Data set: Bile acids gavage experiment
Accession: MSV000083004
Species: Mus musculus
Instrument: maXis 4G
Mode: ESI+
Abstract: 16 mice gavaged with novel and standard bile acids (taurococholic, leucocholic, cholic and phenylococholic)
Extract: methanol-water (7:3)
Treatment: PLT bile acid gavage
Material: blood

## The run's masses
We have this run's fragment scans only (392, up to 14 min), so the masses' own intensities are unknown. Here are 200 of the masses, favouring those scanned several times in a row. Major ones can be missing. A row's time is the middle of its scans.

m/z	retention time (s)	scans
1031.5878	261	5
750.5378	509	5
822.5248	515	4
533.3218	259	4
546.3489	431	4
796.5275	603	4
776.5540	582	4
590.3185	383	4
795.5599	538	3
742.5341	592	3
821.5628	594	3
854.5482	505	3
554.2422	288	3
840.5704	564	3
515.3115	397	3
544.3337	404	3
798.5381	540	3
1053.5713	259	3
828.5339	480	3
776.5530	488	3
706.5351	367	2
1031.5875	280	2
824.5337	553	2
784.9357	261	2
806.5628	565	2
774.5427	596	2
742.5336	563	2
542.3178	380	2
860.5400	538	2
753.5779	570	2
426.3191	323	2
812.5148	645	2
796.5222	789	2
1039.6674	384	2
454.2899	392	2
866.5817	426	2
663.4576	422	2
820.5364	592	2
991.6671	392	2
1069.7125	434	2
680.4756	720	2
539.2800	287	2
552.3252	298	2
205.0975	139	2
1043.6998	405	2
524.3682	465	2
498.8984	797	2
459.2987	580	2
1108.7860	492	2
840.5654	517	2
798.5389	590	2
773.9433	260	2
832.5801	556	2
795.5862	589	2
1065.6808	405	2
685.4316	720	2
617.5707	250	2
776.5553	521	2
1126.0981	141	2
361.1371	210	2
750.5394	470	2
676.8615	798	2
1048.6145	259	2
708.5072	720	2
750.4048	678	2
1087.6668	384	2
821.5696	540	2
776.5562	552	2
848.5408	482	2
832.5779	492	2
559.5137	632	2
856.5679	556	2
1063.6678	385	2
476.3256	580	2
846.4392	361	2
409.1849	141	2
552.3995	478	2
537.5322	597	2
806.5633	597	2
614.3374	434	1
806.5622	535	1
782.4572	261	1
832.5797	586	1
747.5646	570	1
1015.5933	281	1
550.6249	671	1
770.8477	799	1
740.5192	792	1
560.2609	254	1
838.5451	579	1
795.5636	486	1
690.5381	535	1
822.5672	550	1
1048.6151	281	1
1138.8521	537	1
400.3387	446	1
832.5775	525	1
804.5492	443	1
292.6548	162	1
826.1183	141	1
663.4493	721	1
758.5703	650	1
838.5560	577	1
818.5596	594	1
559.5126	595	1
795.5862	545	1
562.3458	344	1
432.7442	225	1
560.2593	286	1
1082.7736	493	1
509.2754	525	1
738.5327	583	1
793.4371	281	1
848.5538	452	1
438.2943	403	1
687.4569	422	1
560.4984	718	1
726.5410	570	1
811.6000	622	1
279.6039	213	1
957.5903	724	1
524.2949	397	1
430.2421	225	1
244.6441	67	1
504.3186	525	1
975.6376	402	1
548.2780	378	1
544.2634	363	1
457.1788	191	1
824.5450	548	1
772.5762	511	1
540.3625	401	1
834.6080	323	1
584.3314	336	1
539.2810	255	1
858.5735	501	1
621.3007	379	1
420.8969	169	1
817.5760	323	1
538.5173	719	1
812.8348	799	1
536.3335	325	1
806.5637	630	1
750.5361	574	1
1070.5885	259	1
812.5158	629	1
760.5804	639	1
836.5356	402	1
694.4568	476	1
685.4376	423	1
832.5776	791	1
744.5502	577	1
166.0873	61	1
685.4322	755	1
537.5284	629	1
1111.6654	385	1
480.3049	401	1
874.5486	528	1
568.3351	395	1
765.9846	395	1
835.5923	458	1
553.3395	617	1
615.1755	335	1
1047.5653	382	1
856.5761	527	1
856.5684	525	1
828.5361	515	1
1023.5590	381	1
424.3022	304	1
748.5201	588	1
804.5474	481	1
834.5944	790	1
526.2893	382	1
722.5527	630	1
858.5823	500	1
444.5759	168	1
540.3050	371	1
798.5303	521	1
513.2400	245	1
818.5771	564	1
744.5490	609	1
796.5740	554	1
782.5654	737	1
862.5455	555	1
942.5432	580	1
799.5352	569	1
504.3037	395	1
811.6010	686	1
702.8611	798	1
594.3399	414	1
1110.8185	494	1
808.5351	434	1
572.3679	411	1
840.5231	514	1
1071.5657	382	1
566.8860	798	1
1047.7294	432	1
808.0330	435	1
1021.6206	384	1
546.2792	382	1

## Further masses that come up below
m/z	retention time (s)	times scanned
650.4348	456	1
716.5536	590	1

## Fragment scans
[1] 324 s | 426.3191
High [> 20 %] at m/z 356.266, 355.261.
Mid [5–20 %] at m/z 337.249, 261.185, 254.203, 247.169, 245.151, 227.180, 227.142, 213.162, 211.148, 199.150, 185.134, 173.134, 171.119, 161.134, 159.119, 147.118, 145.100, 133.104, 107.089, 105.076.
Likely cholic acid, CC(CCC(=O)O)C1CCC2C3C(O)CC4CC(O)CCC4(C)C3CC(O)C12C or a close isomer (C24H40O5, [M+NH4]+). Estimated probability 0.83. Class: Steroids and steroid derivatives. This scan alone may not settle the call.
Assigned peaks:
145.100 C11H13+
147.118 C11H15+
161.134 C12H17+
173.134 C13H17+
185.134 C14H17+
199.150 C15H19+
211.148 C16H19+
227.142 C16H19O+
227.180 C17H23+
355.261 C24H35O2+
Possible structures for C24H40O5 [M+NH4]+ (probability):
cholic acid, CC(CCC(=O)O)C1CCC2C3C(O)CC4CC(O)CCC4(C)C3CC(O)C12C (25%)
avicholic acid, CC(CCC(=O)O)C1C(O)CC2C3C(O)CC4CC(O)CCC4(C)C3CCC21C (10%)
CC(CCC(=O)O)C1CCC2C3C(O)CC4CC(O)CCC4(C)C3C(O)CC12C (7%)
CC(C(=O)O)C(C)C1CCC2C3C(O)CC4CC(O)CCC4(C)C3CC(O)C12C (4%)
something else (54%)

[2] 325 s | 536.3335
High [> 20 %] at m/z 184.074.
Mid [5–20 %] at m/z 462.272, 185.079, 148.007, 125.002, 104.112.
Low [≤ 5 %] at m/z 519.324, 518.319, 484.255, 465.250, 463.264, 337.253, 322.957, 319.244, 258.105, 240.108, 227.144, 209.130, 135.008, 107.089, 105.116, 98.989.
Likely the lipid PC 18:1 (C26H50NO8P, [M+H]+). Estimated probability 0.83.
Assigned peaks:
227.144 C16H19O+

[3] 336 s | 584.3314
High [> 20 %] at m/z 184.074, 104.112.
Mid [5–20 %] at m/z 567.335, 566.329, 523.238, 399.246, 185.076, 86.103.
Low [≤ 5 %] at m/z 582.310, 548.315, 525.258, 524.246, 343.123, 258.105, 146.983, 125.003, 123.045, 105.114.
Likely the lipid PC 22:5 (C30H50NO8P, [M+H]+). This scan alone may not settle the call. Estimated probability 0.72.
Assigned peaks:
146.983 C4H4O4P+
566.329 C30H49NO7P+ (H2O lost)

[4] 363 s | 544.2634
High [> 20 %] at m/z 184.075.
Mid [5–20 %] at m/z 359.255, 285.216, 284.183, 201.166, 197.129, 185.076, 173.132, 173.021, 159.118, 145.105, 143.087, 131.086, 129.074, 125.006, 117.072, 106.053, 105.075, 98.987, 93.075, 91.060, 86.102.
Tentatively the lipid LPS 20:5 (C26H42NO9P, [M+H]+). Estimated probability 0.59.
Assigned peaks:
131.086 C10H11+
143.087 C11H11+
159.118 C12H15+
173.021 C3H10O6P+
173.132 C13H17+
197.129 C8H22O3P+

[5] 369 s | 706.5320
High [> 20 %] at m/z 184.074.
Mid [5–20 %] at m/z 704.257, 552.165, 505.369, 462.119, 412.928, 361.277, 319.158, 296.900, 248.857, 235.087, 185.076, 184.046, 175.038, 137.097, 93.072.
phosphatidylcholine; PC 30:0; C38H76NO8P; [M+H]+.
Assigned peaks:
137.097 C9H13O+
505.369 C27H54O6P+

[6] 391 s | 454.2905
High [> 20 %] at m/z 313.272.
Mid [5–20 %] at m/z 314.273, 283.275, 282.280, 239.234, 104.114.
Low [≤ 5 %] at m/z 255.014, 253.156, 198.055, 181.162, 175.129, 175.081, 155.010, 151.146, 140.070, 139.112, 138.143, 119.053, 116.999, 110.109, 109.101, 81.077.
LPE 16:0, C21H44NO7P, [M+H]+; lysophosphatidylethanolamine by its class-specific fragments.
Assigned peaks:
155.010 C3H8O5P+
282.280 C18H36NO+
313.272 C19H37O3+

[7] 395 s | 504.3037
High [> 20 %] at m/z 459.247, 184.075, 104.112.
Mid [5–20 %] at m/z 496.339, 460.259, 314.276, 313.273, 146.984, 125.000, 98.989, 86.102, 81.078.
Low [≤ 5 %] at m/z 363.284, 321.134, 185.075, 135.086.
Tentatively the lipid LPC 17:3 (C25H46NO7P, [M+H]+). Estimated probability 0.62.
Assigned peaks:
125.000 C2H6O4P+
146.984 C4H4O4P+
313.273 C19H37O3+

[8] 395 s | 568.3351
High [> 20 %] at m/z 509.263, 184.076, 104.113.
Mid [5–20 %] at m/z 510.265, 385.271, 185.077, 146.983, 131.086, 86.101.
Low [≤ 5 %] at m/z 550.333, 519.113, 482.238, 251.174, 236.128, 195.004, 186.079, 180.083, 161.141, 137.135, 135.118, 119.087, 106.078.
Tentatively the lipid LPC 22:6 (C30H50NO7P, [M+H]+). This scan alone may not settle the call. Estimated probability 0.54.
Assigned peaks:
119.087 C9H11+
131.086 C10H11+
146.983 C4H4O4P+

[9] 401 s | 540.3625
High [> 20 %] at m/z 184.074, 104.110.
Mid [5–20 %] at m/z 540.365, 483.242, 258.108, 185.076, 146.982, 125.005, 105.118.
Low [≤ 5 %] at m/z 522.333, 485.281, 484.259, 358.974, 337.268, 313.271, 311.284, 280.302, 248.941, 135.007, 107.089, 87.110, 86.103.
Tentatively the lipid LPC 18:0;O (C26H54NO8P, [M+H]+). This scan alone may not settle the call. Estimated probability 0.87.

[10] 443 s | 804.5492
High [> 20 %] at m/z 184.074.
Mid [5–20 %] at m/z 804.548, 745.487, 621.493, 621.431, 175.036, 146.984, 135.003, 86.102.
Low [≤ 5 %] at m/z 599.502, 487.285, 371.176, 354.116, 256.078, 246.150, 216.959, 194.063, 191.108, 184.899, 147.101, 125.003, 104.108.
Likely the lipid PC 38:7 (C46H78NO8P, [M+H]+). Estimated probability 0.87.
Assigned peaks:
104.108 C5H14NO+
146.984 C4H4O4P+
175.036 C3H12O6P+
191.108 C12H15O2+
599.502 C39H67O4+
621.431 C36H62O6P+
745.487 C43H70O8P+ (C3H9N lost)
804.548 precursor

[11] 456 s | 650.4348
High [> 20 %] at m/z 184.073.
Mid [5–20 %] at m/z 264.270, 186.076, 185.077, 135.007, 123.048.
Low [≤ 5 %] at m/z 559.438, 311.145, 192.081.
Likely the lipid PS O-27:1 (C33H64NO9P, [M+H]+). Estimated probability 0.77.
Assigned peaks:
192.081 C14H10N+
264.270 C18H34N+

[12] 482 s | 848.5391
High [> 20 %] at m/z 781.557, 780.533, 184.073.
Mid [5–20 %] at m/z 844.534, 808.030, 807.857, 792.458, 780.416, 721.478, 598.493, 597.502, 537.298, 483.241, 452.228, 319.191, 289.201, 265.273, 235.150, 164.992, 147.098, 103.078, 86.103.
Tentatively the lipid PS 41:7 (C47H78NO10P, [M+H]+). Estimated probability 0.66.
Assigned peaks:
235.150 C18H19+
289.201 C15H29O5+
319.191 C19H27O4+
483.241 C28H35O7+
537.298 C29H46O7P+
598.493 C35H69NO4P+

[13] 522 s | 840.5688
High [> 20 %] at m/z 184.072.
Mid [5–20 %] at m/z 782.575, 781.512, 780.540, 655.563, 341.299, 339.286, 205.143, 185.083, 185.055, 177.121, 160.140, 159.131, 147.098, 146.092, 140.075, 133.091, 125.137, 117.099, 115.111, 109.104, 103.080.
Tentatively the lipid PS 40:4 (C46H82NO10P, [M+H]+). Estimated probability 0.66.
Assigned peaks:
115.111 C7H15O+
205.143 C10H21O4+

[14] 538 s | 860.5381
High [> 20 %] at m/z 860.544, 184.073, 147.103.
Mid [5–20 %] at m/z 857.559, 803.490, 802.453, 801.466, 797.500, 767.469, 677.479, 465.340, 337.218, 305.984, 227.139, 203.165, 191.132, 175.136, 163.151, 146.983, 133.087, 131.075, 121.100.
Tentatively the lipid PC 40:9;O2 (C48H78NO10P, [M+H]+). Estimated probability 0.63.
Assigned peaks:
121.100 C9H13+
146.983 C4H4O4P+
147.103 C7H15O3+
203.165 C11H23O3+
227.139 C9H24O4P+
337.218 C23H29O2+
801.466 C45H70O10P+ (C3H9N lost)
803.490 C45H72O10P+ (C3H7N lost)
860.544 precursor

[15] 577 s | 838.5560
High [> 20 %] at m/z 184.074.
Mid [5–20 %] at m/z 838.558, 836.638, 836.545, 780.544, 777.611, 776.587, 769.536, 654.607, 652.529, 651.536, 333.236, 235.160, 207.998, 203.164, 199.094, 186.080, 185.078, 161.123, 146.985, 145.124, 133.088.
Tentatively the lipid PC 38:6;O2 (C46H80NO10P, [M+H]+). Estimated probability 0.66.
Assigned peaks:
146.985 C4H4O4P+
203.164 C11H23O3+
769.536 C43H78O9P+ (C3H3NO lost)
838.558 precursor

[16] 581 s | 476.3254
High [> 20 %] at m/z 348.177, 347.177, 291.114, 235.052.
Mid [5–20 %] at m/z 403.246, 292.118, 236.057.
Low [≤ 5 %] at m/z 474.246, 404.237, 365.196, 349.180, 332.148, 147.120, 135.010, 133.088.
[M+NH4]+ of C28H43O3P; best candidate, uncertain: bis(2,4-ditert-butylphenyl) hydrogen phosphite, CC(C)(C)c1ccc(OP(O)Oc2ccc(C(C)(C)C)cc2C(C)(C)C)c(C(C)(C)C)c1. Estimated probability 0.57. Class: Benzene and substituted derivatives.
Assigned peaks:
235.052 C12H12O3P+
291.114 C16H20O3P+
347.177 C20H28O3P+
Possible structures for C28H43O3P [M+NH4]+ (probability):
bis(2,4-ditert-butylphenyl) hydrogen phosphite, CC(C)(C)c1ccc(OP(O)Oc2ccc(C(C)(C)C)cc2C(C)(C)C)c(C(C)(C)C)c1 (57%)
something else (43%)

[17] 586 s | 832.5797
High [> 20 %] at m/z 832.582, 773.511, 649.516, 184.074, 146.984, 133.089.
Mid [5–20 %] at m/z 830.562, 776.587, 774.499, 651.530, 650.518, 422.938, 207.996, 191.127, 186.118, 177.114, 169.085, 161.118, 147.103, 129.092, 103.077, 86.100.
Likely the lipid PC 40:7 (C48H82NO8P, [M+H]+). Estimated probability 0.87.
Assigned peaks:
129.092 C7H13O2+
146.984 C4H4O4P+
161.118 C8H17O3+
169.085 C9H13O3+
191.127 C9H19O4+
773.511 C45H74O8P+ (C3H9N lost)
832.582 precursor

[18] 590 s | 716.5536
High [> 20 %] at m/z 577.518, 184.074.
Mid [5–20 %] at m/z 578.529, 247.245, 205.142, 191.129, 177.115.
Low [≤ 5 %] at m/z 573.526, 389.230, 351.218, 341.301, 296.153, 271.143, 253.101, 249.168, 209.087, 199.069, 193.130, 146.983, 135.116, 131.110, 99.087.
Likely the lipid PC O-32:2 (C40H78NO7P, [M+H]+). Estimated probability 0.76.
Assigned peaks:
191.129 C9H19O4+
205.142 C10H21O4+
577.518 C37H69O4+
578.529 C33H73NO4P+

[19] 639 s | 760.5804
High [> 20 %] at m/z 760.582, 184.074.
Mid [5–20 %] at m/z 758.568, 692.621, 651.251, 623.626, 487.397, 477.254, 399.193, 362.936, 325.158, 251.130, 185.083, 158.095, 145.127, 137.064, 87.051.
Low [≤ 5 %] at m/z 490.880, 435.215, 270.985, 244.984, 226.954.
Fragments are those of a phosphatidylcholine. Mass fits PC 34:1, C42H82NO8P, as [M+H]+.
Assigned peaks:
251.130 C14H19O4+
435.215 C20H36O8P+
760.582 precursor

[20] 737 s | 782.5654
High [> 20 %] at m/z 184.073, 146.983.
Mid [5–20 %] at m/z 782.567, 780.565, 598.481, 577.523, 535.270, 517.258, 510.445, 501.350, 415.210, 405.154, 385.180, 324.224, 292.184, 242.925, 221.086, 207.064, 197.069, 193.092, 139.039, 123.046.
Likely the lipid PC 36:4 (C44H80NO8P, [M+H]+). Estimated probability 0.89.
Assigned peaks:
139.039 C7H7O3+
207.064 C11H11O4+

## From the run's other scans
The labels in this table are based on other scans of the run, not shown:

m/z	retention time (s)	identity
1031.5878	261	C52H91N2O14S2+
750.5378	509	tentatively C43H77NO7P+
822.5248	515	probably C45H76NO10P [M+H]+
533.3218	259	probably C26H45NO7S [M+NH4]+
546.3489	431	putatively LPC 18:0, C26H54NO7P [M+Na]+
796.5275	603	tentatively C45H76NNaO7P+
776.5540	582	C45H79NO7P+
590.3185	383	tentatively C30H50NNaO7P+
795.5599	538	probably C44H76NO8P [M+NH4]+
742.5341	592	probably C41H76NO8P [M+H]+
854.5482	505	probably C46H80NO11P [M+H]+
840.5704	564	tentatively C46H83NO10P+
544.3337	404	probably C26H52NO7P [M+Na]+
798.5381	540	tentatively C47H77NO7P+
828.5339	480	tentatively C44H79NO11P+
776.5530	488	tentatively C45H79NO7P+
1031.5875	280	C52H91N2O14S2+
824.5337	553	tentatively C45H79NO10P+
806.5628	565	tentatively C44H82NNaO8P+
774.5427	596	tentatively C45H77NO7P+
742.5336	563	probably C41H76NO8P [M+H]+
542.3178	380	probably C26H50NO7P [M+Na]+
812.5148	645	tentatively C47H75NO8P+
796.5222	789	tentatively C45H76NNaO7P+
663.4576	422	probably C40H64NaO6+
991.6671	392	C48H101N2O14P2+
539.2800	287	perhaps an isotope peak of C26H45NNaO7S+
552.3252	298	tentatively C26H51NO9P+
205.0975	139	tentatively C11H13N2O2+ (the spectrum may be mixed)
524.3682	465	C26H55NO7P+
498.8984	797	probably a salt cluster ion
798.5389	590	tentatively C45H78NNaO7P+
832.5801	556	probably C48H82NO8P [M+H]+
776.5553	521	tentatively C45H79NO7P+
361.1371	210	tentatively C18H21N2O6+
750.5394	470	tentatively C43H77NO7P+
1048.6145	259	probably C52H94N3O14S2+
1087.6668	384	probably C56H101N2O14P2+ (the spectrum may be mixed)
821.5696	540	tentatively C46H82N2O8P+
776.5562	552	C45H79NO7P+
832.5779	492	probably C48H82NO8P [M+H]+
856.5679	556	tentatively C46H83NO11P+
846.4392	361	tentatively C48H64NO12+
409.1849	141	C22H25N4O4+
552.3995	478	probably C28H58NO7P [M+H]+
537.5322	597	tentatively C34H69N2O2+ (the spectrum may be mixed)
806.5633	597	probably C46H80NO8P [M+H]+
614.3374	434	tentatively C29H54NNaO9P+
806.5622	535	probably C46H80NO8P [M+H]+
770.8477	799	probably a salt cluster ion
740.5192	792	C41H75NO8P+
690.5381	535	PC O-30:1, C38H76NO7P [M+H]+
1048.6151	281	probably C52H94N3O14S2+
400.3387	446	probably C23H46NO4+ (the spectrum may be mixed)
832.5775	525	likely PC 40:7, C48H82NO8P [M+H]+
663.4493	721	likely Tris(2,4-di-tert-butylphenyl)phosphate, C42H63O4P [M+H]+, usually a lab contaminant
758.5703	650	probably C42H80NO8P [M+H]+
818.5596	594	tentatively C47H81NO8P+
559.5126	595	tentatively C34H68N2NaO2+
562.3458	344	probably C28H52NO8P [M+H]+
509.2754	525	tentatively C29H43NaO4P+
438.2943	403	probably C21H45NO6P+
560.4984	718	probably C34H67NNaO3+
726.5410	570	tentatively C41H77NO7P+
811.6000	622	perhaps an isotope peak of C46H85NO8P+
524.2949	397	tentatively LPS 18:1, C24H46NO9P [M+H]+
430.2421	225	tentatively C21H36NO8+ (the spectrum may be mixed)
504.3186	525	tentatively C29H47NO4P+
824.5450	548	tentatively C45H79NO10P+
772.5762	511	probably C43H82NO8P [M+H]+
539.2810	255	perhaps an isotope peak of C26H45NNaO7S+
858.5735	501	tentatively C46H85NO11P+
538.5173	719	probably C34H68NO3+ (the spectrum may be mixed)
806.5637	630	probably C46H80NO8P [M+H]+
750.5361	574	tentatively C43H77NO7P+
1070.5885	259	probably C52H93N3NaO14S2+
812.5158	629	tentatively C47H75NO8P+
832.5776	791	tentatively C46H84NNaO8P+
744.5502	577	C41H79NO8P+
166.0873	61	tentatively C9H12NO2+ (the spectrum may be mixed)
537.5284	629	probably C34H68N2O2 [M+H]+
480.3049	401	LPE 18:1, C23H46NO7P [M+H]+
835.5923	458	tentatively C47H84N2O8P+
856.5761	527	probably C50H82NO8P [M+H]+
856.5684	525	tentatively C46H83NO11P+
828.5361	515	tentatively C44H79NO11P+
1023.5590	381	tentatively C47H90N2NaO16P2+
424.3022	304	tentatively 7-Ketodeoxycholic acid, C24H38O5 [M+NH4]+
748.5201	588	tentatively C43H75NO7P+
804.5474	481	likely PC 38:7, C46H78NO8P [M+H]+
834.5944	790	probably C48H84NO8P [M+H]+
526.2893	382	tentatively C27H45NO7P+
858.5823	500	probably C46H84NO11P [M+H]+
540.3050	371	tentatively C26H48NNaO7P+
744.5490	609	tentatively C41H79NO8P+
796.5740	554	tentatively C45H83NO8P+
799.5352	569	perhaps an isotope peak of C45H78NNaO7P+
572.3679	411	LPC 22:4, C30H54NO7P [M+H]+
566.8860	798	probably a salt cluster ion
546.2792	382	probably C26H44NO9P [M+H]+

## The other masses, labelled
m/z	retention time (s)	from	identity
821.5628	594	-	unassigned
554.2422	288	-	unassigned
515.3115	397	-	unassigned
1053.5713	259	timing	probably [2M+Na]+ of the molecule that gives 533.3218 (C26H45NO7S)
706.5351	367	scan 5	PC 30:0, C38H76NO8P [M+H]+
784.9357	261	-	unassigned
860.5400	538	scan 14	tentatively PC 40:9;O2, C48H78NO10P [M+H]+
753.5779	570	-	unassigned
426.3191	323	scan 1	likely cholic acid or an isomer, C24H40O5 [M+NH4]+
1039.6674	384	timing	probably [2M+H]+ of the molecule that gives 542.3178 (C26H50NO7P)
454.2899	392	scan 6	LPE 16:0, C21H44NO7P [M+H]+
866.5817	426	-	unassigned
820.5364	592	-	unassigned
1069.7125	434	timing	probably [2M+Na]+ of the molecule that gives 546.3489 (putatively LPC 18:0)
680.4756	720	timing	probably [M+NH4]+ of the molecule that gives 663.4493 (likely Tris(2,4-di-tert-butylphenyl)phosphate), usually a lab contaminant
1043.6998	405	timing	probably [2M+H]+ of the molecule that gives 544.3337 (C26H52NO7P)
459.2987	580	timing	probably [M+H]+ of the molecule that gives 476.3256 (C28H43O3P), usually a lab contaminant
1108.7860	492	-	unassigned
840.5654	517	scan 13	tentatively PS 40:4, C46H82NO10P [M+H]+
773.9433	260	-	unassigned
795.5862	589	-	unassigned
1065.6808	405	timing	probably [2M+Na]+ of the molecule that gives 544.3337 (C26H52NO7P)
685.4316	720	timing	probably [M+Na]+ of the molecule that gives 663.4493 (likely Tris(2,4-di-tert-butylphenyl)phosphate), usually a lab contaminant
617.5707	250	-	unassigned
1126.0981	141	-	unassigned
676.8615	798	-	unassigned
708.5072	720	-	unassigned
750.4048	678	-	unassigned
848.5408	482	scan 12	tentatively PS 41:7, C47H78NO10P [M+H]+
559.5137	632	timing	probably [M+Na]+ of the molecule that gives 537.5284 (C34H68N2O2)
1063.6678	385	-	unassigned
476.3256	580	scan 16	tentatively bis(2,4-ditert-butylphenyl) hydrogen phosphite, C28H43O3P [M+NH4]+, usually a lab contaminant
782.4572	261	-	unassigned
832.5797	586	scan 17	likely PC 40:7, C48H82NO8P [M+H]+
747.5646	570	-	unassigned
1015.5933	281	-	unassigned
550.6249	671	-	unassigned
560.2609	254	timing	probably [M+2Na-H]+ of the molecule that gives 533.3218 (C26H45NO7S)
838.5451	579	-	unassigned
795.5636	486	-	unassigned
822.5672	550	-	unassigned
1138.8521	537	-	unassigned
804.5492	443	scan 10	likely PC 38:7, C46H78NO8P [M+H]+
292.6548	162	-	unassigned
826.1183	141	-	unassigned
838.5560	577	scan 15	tentatively PC 38:6;O2, C46H80NO10P [M+H]+
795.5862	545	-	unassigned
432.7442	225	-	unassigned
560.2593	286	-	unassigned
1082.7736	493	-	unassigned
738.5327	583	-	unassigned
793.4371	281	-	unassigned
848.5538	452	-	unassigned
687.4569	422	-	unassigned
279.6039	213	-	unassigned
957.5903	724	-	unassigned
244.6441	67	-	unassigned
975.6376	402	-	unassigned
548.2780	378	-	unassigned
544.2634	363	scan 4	tentatively LPS 20:5, C26H42NO9P [M+H]+
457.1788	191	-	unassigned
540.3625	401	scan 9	tentatively LPC 18:0;O, C26H54NO8P [M+H]+
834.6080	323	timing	probably [2M+NH4]+ of the molecule that gives 426.3191 (likely cholic acid or an isomer)
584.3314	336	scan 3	likely PC 22:5, C30H50NO8P [M+H]+
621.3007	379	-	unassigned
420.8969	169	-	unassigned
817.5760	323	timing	probably [2M+H]+ of the molecule that gives 426.3191 (likely cholic acid or an isomer)
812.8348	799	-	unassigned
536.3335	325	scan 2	likely PC 18:1, C26H50NO8P [M+H]+
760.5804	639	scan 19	PC 34:1, C42H82NO8P [M+H]+
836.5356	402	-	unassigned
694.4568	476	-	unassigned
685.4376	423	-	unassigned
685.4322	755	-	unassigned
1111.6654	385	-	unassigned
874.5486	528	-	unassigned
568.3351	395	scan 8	tentatively LPC 22:6, C30H50NO7P [M+H]+
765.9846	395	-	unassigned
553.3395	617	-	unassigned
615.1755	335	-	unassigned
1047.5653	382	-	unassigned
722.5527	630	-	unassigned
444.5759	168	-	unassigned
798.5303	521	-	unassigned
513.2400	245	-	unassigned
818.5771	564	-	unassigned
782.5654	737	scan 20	likely PC 36:4, C44H80NO8P [M+H]+
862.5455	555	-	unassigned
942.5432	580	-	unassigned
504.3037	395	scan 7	tentatively LPC 17:3, C25H46NO7P [M+H]+
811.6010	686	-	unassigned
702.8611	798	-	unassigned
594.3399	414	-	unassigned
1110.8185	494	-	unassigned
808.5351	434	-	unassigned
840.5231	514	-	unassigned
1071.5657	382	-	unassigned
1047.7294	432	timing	probably [2M+H]+ of the molecule that gives 546.3489 (putatively LPC 18:0)
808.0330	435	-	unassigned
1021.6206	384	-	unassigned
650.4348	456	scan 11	likely PS O-27:1, C33H64NO9P [M+H]+
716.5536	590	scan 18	likely PC O-32:2, C40H78NO7P [M+H]+

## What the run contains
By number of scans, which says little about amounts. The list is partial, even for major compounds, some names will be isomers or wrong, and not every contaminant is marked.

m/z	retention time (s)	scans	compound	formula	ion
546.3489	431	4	putatively LPC 18:0	C26H54NO7P	[M+Na]+
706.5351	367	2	PC 30:0	C38H76NO8P	[M+H]+
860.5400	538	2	tentatively PC 40:9;O2	C48H78NO10P	[M+H]+
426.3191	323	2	likely cholic acid or an isomer	C24H40O5	[M+NH4]+
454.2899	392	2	LPE 16:0	C21H44NO7P	[M+H]+
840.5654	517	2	tentatively PS 40:4	C46H82NO10P	[M+H]+
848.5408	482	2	tentatively PS 41:7	C47H78NO10P	[M+H]+
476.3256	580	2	tentatively bis(2,4-ditert-butylphenyl) hydrogen phosphite, usually a lab contaminant	C28H43O3P	[M+NH4]+
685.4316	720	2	likely Tris(2,4-di-tert-butylphenyl)phosphate, usually a lab contaminant	C42H63O4P	probably [M+Na]+
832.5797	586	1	likely PC 40:7	C48H82NO8P	[M+H]+
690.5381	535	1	PC O-30:1	C38H76NO7P	[M+H]+
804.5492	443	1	likely PC 38:7	C46H78NO8P	[M+H]+
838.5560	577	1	tentatively PC 38:6;O2	C46H80NO10P	[M+H]+
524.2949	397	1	tentatively LPS 18:1	C24H46NO9P	[M+H]+
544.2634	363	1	tentatively LPS 20:5	C26H42NO9P	[M+H]+
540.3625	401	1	tentatively LPC 18:0;O	C26H54NO8P	[M+H]+
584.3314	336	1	likely PC 22:5	C30H50NO8P	[M+H]+
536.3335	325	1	likely PC 18:1	C26H50NO8P	[M+H]+
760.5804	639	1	PC 34:1	C42H82NO8P	[M+H]+
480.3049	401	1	LPE 18:1	C23H46NO7P	[M+H]+
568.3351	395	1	tentatively LPC 22:6	C30H50NO7P	[M+H]+
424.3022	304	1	tentatively 7-Ketodeoxycholic acid	C24H38O5	[M+NH4]+
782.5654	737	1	likely PC 36:4	C44H80NO8P	[M+H]+
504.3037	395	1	tentatively LPC 17:3	C25H46NO7P	[M+H]+
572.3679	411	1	LPC 22:4	C30H54NO7P	[M+H]+
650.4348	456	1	likely PS O-27:1	C33H64NO9P	[M+H]+
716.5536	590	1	likely PC O-32:2	C40H78NO7P	[M+H]+